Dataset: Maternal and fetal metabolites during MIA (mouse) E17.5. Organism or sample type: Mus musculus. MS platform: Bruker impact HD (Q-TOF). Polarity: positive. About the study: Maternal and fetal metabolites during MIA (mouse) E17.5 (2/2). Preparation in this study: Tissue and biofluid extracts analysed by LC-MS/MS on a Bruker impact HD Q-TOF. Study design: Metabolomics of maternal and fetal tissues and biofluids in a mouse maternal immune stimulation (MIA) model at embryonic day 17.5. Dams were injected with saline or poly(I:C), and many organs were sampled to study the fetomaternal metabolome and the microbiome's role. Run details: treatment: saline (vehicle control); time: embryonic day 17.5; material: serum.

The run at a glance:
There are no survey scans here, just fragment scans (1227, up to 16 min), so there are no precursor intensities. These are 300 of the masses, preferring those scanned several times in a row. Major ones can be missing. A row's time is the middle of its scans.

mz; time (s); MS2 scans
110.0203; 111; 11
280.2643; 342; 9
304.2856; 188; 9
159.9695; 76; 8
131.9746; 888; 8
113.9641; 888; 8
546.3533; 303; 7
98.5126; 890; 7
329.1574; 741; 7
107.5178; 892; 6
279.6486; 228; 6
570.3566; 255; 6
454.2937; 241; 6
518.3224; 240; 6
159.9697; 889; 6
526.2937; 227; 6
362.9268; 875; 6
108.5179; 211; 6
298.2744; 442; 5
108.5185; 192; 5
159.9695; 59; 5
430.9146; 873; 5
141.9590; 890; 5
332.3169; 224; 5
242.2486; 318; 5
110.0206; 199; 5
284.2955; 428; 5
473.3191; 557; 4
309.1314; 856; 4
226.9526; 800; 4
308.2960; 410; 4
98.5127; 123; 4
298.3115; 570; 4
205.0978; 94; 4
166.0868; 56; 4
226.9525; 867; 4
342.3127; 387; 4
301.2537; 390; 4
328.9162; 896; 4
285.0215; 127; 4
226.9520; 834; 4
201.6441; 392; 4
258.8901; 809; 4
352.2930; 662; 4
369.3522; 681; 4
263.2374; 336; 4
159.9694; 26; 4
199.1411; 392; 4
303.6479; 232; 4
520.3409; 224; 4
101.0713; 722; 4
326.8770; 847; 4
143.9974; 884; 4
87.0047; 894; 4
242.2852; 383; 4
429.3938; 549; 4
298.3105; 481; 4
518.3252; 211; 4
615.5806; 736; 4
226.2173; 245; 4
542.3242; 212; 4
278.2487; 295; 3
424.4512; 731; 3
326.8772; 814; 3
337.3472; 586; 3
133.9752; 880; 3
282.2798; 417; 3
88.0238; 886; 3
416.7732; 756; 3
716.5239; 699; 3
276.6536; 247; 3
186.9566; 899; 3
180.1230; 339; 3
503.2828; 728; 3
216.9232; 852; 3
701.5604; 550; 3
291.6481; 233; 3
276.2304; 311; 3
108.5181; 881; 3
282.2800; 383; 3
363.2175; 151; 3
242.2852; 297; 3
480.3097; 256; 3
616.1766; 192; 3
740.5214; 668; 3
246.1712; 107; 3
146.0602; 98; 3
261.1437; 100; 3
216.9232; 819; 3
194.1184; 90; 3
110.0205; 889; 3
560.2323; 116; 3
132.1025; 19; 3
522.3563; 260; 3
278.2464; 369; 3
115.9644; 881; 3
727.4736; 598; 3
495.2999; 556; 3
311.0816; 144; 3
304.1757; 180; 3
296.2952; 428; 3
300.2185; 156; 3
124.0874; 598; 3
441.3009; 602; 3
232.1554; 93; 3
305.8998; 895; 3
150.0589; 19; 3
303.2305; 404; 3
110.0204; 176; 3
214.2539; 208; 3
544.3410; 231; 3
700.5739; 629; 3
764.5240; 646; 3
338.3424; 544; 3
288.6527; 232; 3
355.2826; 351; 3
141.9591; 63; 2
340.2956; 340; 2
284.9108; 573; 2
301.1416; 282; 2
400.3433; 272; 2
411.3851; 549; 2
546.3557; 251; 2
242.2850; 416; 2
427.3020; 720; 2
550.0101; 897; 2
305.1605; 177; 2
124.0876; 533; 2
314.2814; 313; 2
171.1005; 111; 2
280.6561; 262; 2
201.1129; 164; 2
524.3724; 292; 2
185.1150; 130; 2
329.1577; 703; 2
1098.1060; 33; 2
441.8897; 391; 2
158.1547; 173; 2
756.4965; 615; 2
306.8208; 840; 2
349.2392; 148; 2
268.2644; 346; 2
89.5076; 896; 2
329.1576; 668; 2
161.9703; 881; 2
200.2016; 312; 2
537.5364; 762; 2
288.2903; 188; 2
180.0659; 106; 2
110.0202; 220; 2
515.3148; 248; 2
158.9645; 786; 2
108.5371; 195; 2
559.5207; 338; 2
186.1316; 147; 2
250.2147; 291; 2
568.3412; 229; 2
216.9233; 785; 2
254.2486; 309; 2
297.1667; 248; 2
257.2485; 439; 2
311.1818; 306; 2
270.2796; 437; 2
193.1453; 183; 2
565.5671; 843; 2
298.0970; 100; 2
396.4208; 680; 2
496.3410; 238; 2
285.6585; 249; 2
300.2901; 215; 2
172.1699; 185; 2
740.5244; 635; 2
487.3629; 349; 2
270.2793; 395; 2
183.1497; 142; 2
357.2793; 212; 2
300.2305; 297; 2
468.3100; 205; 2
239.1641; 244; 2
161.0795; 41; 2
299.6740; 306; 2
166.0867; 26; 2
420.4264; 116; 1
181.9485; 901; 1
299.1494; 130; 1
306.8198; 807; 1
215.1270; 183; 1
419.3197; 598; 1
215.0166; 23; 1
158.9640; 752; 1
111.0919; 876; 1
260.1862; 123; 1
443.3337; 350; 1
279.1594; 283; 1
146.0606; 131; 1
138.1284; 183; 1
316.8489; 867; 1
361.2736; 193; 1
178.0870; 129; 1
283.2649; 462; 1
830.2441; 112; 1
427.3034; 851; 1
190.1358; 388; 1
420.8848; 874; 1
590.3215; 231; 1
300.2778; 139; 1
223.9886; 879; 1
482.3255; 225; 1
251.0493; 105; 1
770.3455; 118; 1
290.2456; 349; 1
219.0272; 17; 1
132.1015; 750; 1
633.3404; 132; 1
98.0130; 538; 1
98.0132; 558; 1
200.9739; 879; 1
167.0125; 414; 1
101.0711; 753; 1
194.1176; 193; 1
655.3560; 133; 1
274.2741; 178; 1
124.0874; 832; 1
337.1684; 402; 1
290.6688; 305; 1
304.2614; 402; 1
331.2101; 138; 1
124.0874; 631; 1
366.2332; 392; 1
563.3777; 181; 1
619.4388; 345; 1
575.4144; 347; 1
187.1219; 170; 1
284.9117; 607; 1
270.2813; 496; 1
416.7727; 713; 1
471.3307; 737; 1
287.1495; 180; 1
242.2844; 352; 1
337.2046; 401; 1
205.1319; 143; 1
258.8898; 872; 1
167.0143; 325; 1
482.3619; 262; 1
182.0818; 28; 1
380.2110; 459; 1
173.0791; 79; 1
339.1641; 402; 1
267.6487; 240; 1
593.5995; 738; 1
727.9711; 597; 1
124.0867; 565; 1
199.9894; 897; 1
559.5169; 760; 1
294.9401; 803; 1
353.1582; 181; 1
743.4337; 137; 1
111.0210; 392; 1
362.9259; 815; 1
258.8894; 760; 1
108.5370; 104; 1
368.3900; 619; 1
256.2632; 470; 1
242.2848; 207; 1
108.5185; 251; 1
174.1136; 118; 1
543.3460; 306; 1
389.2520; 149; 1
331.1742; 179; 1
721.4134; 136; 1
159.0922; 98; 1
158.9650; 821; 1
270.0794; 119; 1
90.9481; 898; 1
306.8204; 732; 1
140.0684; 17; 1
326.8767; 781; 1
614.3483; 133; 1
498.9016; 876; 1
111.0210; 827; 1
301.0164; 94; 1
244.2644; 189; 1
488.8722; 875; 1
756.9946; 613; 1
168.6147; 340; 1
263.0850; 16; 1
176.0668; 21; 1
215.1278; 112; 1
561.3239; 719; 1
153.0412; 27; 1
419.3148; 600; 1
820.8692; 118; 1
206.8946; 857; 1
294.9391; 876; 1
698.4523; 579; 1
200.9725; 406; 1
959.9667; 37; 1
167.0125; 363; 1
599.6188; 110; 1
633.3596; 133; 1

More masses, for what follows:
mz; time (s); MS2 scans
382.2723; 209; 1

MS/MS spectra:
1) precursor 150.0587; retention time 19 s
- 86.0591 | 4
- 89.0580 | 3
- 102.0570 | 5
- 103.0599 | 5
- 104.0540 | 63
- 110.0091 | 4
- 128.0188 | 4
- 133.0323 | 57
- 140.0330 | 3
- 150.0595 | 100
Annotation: Likely Methionine, CSCCC(N)C(=O)O (C5H11NO2S, [M+H]+). Likely class: Carboxylic acids and derivatives.
Annotated peaks: m/z 150.0595 precursor; m/z 133.0323 C5H9O2S+ (loss of NH3); m/z 104.0540 C4H10NS+ (loss of CH2O2); m/z 86.0591 C4H8NO+ (loss of CH4OS)
Structure candidates for C5H11NO2S [M+H]+, most likely first: Methionine, CSCCC(N)C(=O)O 0.90; other 0.10

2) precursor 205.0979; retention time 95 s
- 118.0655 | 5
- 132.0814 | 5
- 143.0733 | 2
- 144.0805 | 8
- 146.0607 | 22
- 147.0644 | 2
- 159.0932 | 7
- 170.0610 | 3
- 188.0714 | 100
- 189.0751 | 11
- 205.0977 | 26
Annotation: Putatively Tryptophan (C11H12N2O2, [M+H]+): C(c1c[nH]c2ccccc12)C(N)C(=O)O The spectrum does not separate it from O=C(O)CNCc1c[nH]c2ccccc12. Class: Organoheterocyclic compounds / Indoles and derivatives.
Annotated peaks: m/z 205.0977 precursor; m/z 188.0714 C11H10NO2+ (loss of NH3); m/z 170.0610 C11H8NO+ (loss of H2O + NH3); m/z 146.0607 C9H8NO+ (loss of C2H5NO); m/z 144.0805 C10H10N+ (loss of CH3NO2); m/z 132.0814 C9H10N+ (loss of C2H3NO2); m/z 118.0655 C8H8N+ (loss of C3H5NO2)

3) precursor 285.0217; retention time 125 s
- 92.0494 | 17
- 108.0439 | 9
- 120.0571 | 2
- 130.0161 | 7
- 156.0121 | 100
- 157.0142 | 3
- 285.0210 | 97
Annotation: C10H9ClN4O2S, seen as [M+H]+. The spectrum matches Sulfachloropyridazine, Nc1ccc(S(=O)(=O)Nc2ccc(Cl)nn2)cc1 (MSI level 2). Could also be Sulfaclozine (Nc1ccc(S(=O)(=O)Nc2cncc(Cl)n2)cc1).
Annotated peaks: m/z 285.0210 precursor; m/z 156.0121 C6H6NO2S+; m/z 130.0161 C4H5ClN3+; m/z 108.0439 C6H6NO+; m/z 92.0494 C6H6N+

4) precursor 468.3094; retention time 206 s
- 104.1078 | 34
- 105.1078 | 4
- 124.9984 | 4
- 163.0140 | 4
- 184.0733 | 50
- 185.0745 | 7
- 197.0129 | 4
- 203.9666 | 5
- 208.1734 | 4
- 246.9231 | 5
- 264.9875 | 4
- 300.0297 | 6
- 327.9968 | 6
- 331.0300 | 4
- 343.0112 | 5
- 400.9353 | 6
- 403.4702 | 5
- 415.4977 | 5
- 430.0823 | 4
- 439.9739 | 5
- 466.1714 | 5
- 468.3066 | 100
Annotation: [M+H]+ of LPC 14:0, C22H46NO7P (rule-based lipid annotation).
Annotated peaks: m/z 468.3066 precursor; m/z 184.0733 C5H15NO4P+; m/z 104.1078 C5H14NO+

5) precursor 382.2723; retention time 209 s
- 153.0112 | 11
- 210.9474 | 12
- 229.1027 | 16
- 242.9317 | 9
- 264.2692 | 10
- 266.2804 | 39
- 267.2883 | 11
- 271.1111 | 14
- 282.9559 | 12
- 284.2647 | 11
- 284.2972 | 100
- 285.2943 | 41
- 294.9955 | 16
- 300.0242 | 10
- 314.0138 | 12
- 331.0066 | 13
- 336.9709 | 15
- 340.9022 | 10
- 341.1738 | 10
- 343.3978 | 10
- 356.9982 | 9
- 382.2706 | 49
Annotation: A weak lead: SPBP 18:0;O2, C18H40NO5P, [M+H]+.

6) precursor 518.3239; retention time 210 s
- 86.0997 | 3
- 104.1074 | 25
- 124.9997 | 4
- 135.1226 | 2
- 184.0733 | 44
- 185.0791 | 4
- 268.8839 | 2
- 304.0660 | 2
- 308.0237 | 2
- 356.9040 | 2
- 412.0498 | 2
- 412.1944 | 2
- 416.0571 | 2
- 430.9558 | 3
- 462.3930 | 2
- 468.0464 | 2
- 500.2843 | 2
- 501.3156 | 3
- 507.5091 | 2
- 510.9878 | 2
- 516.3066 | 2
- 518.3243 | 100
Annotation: lysophosphatidylcholine; LPC 18:3; C26H48NO7P; [M+H]+. The chain is known only by its carbons and double bonds.
Annotated peaks: m/z 518.3243 precursor; m/z 184.0733 C5H15NO4P+; m/z 124.9997 C2H6O4P+; m/z 104.1074 C5H14NO+

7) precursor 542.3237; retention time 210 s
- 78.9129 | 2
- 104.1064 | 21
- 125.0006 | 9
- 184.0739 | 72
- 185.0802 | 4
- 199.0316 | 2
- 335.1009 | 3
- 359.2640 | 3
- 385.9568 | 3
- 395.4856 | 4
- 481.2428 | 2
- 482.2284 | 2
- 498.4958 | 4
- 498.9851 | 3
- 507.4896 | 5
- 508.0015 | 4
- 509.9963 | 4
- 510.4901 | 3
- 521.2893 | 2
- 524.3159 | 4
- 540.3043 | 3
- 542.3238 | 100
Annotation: Fragments are those of a lysophosphatidylcholine. Mass fits LPC 20:5, C28H48NO7P, as [M+H]+. The chain is known only by its carbons and double bonds.
Annotated peaks: m/z 542.3238 precursor; m/z 524.3159 C28H47NO6P+ (loss of H2O); m/z 184.0739 C5H15NO4P+; m/z 125.0006 C2H6O4P+; m/z 104.1064 C5H14NO+

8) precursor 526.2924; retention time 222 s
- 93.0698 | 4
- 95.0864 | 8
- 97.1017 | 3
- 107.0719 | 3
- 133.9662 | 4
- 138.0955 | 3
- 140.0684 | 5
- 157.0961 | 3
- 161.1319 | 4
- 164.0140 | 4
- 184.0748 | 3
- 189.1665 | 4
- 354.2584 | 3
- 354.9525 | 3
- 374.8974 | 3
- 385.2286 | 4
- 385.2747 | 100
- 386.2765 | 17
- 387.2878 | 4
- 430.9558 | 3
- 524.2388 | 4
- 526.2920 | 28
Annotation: LPE 22:6, C27H44NO7P, [M+H]+; lysophosphatidylethanolamine by its class-specific fragments. Double-bond position and branching are not determined.
Annotated peaks: m/z 526.2920 precursor; m/z 385.2747 C25H37O3+; m/z 161.1319 C12H17+; m/z 95.0864 C7H11+

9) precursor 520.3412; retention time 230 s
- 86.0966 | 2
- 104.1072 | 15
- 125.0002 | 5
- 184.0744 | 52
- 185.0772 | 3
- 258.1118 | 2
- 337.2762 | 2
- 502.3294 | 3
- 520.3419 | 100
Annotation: lysophosphatidylcholine; LPC 18:2; C26H50NO7P; [M+H]+. Double-bond position and branching are not determined.
Annotated peaks: m/z 520.3419 precursor; m/z 502.3294 C26H49NO6P+ (loss of H2O); m/z 125.0002 C2H6O4P+; m/z 104.1072 C5H14NO+

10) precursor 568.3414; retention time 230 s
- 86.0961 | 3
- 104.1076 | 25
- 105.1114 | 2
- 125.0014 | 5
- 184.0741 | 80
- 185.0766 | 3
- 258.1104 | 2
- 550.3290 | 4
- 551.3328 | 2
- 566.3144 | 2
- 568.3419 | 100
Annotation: Level 3: LPC 22:6 | C30H50NO7P | [M+H]+.
Annotated peaks: m/z 568.3419 precursor; m/z 550.3290 C30H49NO6P+ (loss of H2O); m/z 184.0741 C5H15NO4P+; m/z 104.1076 C5H14NO+; m/z 86.0961 C5H12N+

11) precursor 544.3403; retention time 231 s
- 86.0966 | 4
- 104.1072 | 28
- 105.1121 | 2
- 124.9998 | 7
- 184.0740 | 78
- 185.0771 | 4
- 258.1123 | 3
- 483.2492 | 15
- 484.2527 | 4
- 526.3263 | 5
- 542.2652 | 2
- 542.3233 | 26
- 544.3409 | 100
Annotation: [M+H]+ of LPC 20:4, C28H50NO7P (rule-based lipid annotation).
Annotated peaks: m/z 544.3409 precursor; m/z 526.3263 C28H49NO6P+ (loss of H2O); m/z 184.0740 C5H15NO4P+; m/z 124.9998 C2H6O4P+; m/z 104.1072 C5H14NO+; m/z 86.0966 C5H12N+

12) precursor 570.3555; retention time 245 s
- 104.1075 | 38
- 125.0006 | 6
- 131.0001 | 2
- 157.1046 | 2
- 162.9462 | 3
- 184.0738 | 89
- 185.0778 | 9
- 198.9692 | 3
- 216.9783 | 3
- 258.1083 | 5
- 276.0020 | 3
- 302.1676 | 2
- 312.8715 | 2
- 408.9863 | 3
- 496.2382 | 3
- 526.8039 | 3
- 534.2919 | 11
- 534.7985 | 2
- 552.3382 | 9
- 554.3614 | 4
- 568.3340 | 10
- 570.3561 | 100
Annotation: Fragments are those of a lysophosphatidylcholine. Mass fits LPC 22:5, C30H52NO7P, as [M+H]+. The chain is known only by its carbons and double bonds.
Annotated peaks: m/z 570.3561 precursor; m/z 258.1083 C8H21NO6P+; m/z 184.0738 C5H15NO4P+; m/z 125.0006 C2H6O4P+; m/z 104.1075 C5H14NO+

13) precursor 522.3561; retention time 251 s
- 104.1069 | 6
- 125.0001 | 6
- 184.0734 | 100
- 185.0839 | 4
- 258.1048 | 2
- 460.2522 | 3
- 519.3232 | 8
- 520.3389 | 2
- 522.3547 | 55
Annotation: LPC 18:1, C26H52NO7P, [M+H]+; lysophosphatidylcholine by its class-specific fragments.
Annotated peaks: m/z 522.3547 precursor; m/z 184.0734 C5H15NO4P+; m/z 125.0001 C2H6O4P+; m/z 104.1069 C5H14NO+

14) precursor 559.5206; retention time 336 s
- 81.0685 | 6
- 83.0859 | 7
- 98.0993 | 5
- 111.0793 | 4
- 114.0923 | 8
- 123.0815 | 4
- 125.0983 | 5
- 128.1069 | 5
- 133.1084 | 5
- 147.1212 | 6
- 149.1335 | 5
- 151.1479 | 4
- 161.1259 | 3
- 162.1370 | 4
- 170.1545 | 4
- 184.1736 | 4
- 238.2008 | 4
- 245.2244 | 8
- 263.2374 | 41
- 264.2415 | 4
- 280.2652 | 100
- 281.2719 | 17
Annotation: Probably FA 18:2 amide, C18H33NO, as [2M+H]+. Another ion of the same compound would help confirm this.
Annotated peaks: m/z 280.2652 C18H34NO+; m/z 263.2374 C18H31O+; m/z 170.1545 C10H20NO+; m/z 151.1479 C11H19+; m/z 149.1335 C11H17+; m/z 128.1069 C7H14NO+; m/z 123.0815 C8H11O+; m/z 114.0923 C6H12NO+; m/z 111.0793 C7H11O+; m/z 83.0859 C6H11+; m/z 81.0685 C6H9+

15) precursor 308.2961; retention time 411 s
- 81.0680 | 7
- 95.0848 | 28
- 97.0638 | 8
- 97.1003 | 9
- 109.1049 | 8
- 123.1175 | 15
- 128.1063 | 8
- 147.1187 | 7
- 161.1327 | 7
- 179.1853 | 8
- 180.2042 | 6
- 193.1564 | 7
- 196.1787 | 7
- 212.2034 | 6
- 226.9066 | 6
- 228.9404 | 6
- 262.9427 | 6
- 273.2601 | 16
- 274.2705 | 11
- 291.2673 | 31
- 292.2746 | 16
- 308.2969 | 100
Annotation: A weak lead: FA 20:2 amide, C20H37NO, [M+H]+.

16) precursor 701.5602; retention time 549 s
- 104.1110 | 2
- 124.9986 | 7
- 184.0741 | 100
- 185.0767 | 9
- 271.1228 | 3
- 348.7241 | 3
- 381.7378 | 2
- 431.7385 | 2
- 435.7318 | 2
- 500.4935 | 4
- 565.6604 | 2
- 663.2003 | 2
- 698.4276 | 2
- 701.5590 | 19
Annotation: Fragments are those of a sphingomyelin. Mass fits SM 34:2;O2, C39H77N2O6P, as [M+H]+. Sum composition; the individual chains are not resolved.

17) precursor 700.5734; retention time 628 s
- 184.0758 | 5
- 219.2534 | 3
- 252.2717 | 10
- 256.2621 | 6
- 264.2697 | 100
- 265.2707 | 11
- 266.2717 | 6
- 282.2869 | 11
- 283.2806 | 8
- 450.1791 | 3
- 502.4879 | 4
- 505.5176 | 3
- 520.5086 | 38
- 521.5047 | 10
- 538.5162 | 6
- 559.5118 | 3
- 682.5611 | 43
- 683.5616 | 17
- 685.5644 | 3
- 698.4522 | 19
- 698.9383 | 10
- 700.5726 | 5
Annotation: Lipid: HexCer 18:1;O2/16:0 (C40H77NO8, [M+H]+). Double-bond positions are not determined.
Annotated peaks: m/z 700.5726 precursor; m/z 682.5611 C40H76NO7+ (loss of H2O); m/z 538.5162 C34H68NO3+; m/z 521.5047 C38H65+; m/z 520.5086 C34H66NO2+; m/z 264.2697 C18H34N+; m/z 256.2621 C16H34NO+

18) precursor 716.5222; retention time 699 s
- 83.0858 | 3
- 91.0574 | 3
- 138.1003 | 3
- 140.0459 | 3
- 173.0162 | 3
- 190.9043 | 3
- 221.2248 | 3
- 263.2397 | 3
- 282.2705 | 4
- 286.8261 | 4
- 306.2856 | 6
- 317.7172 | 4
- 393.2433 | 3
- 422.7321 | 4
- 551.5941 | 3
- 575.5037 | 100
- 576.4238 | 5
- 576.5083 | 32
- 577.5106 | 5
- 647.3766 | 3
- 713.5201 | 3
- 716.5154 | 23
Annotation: Lipid: PE 34:2 (C39H74NO8P, [M+H]+).
Annotated peaks: m/z 716.5154 precursor; m/z 575.5037 C37H67O4+

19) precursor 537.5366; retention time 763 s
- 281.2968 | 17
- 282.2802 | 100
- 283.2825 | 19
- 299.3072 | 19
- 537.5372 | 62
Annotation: [M+H]+ of C34H68N2O2; a weak lead is N-[2-(hexadecanoylamino)ethyl]hexadecanamide, CCCCCCCCCCCCCCCC(=O)NCCNC(=O)CCCCCCCCCCCCCCC or something close to it. Likely class: Fatty Acyls.
Annotated peaks: m/z 537.5372 precursor; m/z 299.3072 C18H39N2O+; m/z 282.2802 C18H36NO+; m/z 281.2968 C18H37N2+
Structure candidates for C34H68N2O2 [M+H]+, most likely first: N-[2-(hexadecanoylamino)ethyl]hexadecanamide, CCCCCCCCCCCCCCCC(=O)NCCNC(=O)CCCCCCCCCCCCCCC 0.40; other 0.60

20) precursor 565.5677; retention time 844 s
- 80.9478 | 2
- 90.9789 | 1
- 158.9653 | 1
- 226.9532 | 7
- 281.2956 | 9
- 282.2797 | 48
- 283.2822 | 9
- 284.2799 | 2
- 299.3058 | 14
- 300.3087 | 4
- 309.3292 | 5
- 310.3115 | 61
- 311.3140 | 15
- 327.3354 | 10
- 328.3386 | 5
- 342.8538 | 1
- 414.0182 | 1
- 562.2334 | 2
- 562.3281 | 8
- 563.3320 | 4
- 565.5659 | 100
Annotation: [M+H]+ of C36H72N2O2; a weak lead is N-[2-(hexadecanoylamino)ethyl]octadecanamide, CCCCCCCCCCCCCCCCCC(=O)NCCNC(=O)CCCCCCCCCCCCCCC or something close to it. Likely class: Fatty Acyls. A better scan would help confirm this.
Annotated peaks: m/z 565.5659 precursor; m/z 327.3354 C20H43N2O+; m/z 310.3115 C20H40NO+; m/z 299.3058 C18H39N2O+; m/z 282.2797 C18H36NO+; m/z 281.2956 C18H37N2+

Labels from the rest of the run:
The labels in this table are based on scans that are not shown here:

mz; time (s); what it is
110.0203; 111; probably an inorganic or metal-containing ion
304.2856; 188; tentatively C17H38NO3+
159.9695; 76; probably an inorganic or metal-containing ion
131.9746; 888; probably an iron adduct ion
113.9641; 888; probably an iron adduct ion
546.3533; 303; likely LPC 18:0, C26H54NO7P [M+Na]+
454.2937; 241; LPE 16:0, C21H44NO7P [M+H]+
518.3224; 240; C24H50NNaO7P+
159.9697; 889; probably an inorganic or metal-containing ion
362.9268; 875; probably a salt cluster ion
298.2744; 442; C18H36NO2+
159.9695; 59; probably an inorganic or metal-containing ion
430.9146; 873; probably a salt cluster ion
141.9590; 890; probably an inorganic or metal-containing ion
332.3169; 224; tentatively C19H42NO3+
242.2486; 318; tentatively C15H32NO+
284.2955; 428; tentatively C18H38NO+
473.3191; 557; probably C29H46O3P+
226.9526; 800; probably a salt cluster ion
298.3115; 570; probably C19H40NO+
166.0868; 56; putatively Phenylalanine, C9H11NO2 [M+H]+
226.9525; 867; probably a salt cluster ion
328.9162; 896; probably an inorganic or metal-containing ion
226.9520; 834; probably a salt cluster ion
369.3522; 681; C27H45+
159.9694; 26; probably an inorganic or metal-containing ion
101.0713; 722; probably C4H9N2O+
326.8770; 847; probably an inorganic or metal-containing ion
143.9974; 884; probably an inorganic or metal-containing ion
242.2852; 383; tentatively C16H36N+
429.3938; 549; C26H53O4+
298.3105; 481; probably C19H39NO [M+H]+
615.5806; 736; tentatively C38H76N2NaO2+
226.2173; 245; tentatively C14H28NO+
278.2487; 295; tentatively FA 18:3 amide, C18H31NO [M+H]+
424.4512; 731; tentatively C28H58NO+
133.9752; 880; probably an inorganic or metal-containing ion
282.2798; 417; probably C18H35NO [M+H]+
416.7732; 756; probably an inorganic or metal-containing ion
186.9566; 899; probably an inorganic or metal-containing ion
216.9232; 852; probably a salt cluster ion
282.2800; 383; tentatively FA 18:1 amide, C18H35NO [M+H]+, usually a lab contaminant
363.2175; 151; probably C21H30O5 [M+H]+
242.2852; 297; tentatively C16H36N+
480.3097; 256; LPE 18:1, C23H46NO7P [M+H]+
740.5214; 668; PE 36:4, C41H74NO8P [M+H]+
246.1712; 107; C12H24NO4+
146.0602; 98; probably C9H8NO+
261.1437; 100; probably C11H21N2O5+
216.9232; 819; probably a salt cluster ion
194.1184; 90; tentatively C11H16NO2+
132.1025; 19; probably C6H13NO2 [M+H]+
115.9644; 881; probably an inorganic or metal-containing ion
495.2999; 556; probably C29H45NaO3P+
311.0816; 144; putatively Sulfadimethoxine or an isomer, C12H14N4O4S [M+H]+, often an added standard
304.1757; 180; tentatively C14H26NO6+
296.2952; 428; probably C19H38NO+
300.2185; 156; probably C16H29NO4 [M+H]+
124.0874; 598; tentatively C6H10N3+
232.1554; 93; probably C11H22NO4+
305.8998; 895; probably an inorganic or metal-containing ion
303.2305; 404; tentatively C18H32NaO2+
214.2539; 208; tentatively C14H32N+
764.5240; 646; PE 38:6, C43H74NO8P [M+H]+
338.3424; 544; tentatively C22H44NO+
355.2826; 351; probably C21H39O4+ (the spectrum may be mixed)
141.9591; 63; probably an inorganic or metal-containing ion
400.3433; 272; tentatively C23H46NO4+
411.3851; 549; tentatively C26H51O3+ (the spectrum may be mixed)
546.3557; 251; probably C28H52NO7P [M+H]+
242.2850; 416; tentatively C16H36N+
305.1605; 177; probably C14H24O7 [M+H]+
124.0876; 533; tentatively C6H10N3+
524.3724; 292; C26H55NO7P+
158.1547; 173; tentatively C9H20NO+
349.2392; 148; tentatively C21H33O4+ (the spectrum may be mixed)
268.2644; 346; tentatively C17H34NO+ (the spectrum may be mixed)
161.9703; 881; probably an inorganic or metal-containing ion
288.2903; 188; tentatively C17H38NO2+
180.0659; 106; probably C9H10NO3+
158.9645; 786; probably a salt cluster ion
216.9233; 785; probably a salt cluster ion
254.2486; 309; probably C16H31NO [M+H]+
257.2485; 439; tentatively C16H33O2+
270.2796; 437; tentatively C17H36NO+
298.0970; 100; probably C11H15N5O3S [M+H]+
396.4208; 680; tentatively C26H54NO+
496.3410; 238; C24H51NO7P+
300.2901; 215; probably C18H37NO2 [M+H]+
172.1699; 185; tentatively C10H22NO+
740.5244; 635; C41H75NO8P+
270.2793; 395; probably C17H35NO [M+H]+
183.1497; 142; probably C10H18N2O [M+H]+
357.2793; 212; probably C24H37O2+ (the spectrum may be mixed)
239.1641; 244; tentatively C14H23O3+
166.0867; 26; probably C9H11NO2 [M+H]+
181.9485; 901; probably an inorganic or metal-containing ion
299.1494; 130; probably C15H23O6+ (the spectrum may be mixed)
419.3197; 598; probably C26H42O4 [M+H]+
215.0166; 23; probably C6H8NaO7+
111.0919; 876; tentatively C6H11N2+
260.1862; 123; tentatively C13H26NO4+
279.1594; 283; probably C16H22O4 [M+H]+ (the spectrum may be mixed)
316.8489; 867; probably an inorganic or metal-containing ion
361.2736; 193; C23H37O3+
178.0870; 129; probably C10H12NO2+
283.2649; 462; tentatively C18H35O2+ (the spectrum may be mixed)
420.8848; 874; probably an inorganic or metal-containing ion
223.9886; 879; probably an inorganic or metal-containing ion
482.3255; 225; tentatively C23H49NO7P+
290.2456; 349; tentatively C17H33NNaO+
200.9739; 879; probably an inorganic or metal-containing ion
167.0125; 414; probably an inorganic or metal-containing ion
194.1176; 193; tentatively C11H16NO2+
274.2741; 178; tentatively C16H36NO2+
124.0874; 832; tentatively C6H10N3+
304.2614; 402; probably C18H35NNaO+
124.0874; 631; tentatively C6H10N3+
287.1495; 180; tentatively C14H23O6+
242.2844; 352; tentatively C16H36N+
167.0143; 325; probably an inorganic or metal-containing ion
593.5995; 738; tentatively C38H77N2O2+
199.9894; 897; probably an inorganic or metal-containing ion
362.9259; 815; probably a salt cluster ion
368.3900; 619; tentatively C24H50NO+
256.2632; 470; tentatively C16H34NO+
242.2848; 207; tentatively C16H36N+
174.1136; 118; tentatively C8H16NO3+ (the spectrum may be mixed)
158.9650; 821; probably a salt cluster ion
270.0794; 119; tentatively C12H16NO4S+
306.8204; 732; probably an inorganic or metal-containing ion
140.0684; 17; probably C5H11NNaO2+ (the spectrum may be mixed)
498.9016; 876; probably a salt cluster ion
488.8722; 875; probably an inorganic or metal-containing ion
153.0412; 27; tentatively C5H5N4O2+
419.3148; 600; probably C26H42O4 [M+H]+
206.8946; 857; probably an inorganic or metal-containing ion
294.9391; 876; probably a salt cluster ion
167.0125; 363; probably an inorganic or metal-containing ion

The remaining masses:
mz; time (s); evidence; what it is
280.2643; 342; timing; probably [M+H]+ of the molecule that gives 559.5207 (likely FA 18:2 amide)
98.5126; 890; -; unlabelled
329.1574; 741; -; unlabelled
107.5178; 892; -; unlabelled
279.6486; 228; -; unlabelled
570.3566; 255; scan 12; LPC 22:5, C30H52NO7P [M+H]+
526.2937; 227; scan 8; LPE 22:6, C27H44NO7P [M+H]+
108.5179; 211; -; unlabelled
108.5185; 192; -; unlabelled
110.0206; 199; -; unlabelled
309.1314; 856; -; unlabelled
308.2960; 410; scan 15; tentatively FA 20:2 amide, C20H37NO [M+H]+
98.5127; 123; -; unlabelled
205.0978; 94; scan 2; putatively Tryptophan or an isomer, C11H12N2O2 [M+H]+
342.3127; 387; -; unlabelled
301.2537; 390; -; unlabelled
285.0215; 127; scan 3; putatively Sulfachloropyridazine or an isomer, C10H9ClN4O2S [M+H]+, often an added standard
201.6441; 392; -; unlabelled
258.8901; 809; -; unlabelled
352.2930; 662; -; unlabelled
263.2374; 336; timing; probably [M+H-NH3]+ of the molecule that gives 559.5207 (likely FA 18:2 amide)
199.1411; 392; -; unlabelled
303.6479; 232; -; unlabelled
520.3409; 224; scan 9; LPC 18:2, C26H50NO7P [M+H]+
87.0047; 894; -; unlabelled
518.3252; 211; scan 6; LPC 18:3, C26H48NO7P [M+H]+
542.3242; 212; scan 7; LPC 20:5, C28H48NO7P [M+H]+
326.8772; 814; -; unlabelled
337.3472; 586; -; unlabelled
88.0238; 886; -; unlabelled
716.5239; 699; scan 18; PE 34:2, C39H74NO8P [M+H]+
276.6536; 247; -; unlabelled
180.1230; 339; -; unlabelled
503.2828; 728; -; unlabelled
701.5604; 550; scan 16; SM 34:2;O2, C39H77N2O6P [M+H]+
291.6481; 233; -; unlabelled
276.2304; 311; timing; probably [M+Na]+ of the molecule that gives 254.2486 (C16H31NO)
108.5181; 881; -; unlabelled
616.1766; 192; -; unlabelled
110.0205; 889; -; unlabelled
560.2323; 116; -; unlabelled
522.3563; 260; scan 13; LPC 18:1, C26H52NO7P [M+H]+
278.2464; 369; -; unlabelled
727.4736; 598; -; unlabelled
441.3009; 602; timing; probably [M+Na]+ of the molecule that gives 419.3197 (C26H42O4)
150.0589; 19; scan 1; likely Methionine, C5H11NO2S [M+H]+
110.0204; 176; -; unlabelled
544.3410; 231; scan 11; LPC 20:4, C28H50NO7P [M+H]+
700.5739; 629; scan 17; HexCer 18:1;O2/16:0, C40H77NO8 [M+H]+
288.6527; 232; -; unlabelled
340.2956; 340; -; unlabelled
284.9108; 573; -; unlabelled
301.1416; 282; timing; probably [M+Na]+ of the molecule that gives 279.1594 (C16H22O4)
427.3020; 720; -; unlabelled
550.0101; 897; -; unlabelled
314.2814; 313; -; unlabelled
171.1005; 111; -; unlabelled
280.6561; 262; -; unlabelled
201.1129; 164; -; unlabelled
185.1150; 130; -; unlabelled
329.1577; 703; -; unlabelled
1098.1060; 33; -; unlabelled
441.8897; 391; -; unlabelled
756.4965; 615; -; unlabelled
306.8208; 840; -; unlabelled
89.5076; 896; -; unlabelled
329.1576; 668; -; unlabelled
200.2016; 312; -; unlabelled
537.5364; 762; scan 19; tentatively N-[2-(hexadecanoylamino)ethyl]hexadecanamide or an isomer, C34H68N2O2 [M+H]+, usually a lab contaminant
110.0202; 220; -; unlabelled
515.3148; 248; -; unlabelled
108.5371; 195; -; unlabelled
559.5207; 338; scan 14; likely FA 18:2 amide, C18H33NO [2M+H]+
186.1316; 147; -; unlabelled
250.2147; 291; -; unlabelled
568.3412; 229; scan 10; LPC 22:6, C30H50NO7P [M+H]+
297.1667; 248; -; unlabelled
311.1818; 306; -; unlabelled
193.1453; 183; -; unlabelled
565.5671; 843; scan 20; tentatively N-[2-(hexadecanoylamino)ethyl]octadecanamide or an isomer, C36H72N2O2 [M+H]+, usually a lab contaminant
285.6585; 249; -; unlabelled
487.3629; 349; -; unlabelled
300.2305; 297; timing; probably [M+Na]+ of the molecule that gives 278.2487 (tentatively FA 18:3 amide)
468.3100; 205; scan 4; LPC 14:0, C22H46NO7P [M+H]+
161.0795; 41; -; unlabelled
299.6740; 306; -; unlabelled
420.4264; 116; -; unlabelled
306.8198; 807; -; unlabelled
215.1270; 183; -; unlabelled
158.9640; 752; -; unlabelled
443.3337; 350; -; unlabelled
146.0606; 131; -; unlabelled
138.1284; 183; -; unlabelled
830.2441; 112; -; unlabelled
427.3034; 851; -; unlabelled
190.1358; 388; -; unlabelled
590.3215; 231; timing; probably [M+Na]+ of the molecule that gives 568.3412 (LPC 22:6)
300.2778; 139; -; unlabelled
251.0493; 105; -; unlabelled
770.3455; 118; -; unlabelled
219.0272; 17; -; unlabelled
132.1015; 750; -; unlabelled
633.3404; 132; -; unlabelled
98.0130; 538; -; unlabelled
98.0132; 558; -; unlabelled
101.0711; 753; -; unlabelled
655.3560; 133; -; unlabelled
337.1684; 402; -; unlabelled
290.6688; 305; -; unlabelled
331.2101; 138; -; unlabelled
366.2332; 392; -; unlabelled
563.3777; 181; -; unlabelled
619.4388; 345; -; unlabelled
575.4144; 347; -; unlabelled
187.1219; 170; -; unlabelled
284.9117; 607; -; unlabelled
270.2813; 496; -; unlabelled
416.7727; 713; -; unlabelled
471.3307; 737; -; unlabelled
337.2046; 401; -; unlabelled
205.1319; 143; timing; probably [M+Na]+ of the molecule that gives 183.1497 (C10H18N2O)
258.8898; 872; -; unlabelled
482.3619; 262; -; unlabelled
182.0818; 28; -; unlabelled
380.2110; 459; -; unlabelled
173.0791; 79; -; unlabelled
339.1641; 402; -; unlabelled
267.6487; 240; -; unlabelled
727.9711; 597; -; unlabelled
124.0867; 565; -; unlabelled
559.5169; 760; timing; probably [M+Na]+ of the molecule that gives 537.5364 (tentatively N-[2-(hexadecanoylamino)ethyl]hexadecanamide or an isomer), usually a lab contaminant
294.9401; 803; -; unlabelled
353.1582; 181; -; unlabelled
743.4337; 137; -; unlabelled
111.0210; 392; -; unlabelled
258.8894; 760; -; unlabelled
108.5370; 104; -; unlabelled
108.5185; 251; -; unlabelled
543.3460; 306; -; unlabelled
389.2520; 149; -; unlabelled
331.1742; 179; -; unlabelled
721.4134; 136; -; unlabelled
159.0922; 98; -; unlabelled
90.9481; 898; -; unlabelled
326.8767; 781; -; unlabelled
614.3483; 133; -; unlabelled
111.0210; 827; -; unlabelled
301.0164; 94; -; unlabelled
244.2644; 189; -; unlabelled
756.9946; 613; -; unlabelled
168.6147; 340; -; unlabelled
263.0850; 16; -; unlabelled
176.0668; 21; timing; probably [M+2Na-H]+ of the molecule that gives 132.1025 (C6H13NO2)
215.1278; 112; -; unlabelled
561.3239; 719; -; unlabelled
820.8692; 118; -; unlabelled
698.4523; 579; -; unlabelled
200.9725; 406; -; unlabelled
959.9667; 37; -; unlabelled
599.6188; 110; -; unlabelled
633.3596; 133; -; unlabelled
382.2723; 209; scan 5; tentatively SPBP 18:0;O2, C18H40NO5P [M+H]+

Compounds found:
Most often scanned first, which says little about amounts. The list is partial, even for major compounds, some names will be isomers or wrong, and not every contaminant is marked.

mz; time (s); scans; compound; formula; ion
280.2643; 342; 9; likely FA 18:2 amide; C18H33NO; probably [M+H]+
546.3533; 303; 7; likely LPC 18:0; C26H54NO7P; [M+Na]+
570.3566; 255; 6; LPC 22:5; C30H52NO7P; [M+H]+
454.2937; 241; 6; LPE 16:0; C21H44NO7P; [M+H]+
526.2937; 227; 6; LPE 22:6; C27H44NO7P; [M+H]+
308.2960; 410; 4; tentatively FA 20:2 amide; C20H37NO; [M+H]+
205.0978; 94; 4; putatively Tryptophan or an isomer; C11H12N2O2; [M+H]+
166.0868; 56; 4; putatively Phenylalanine; C9H11NO2; [M+H]+
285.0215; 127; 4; putatively Sulfachloropyridazine or an isomer, often an added standard; C10H9ClN4O2S; [M+H]+
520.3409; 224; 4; LPC 18:2; C26H50NO7P; [M+H]+
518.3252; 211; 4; LPC 18:3; C26H48NO7P; [M+H]+
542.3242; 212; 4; LPC 20:5; C28H48NO7P; [M+H]+
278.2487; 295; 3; tentatively FA 18:3 amide; C18H31NO; [M+H]+
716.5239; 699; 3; PE 34:2; C39H74NO8P; [M+H]+
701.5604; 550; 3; SM 34:2;O2; C39H77N2O6P; [M+H]+
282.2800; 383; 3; tentatively FA 18:1 amide, usually a lab contaminant; C18H35NO; [M+H]+
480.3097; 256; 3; LPE 18:1; C23H46NO7P; [M+H]+
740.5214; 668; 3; PE 36:4; C41H74NO8P; [M+H]+
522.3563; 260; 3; LPC 18:1; C26H52NO7P; [M+H]+
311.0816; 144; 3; putatively Sulfadimethoxine or an isomer, often an added standard; C12H14N4O4S; [M+H]+
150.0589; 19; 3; likely Methionine; C5H11NO2S; [M+H]+
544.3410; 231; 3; LPC 20:4; C28H50NO7P; [M+H]+
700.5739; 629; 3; HexCer 18:1;O2/16:0; C40H77NO8; [M+H]+
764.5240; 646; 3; PE 38:6; C43H74NO8P; [M+H]+
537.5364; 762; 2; tentatively N-[2-(hexadecanoylamino)ethyl]hexadecanamide or an isomer, usually a lab contaminant; C34H68N2O2; [M+H]+
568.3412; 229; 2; LPC 22:6; C30H50NO7P; [M+H]+
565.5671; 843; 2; tentatively N-[2-(hexadecanoylamino)ethyl]octadecanamide or an isomer, usually a lab contaminant; C36H72N2O2; [M+H]+
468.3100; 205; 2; LPC 14:0; C22H46NO7P; [M+H]+
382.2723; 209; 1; tentatively SPBP 18:0;O2; C18H40NO5P; [M+H]+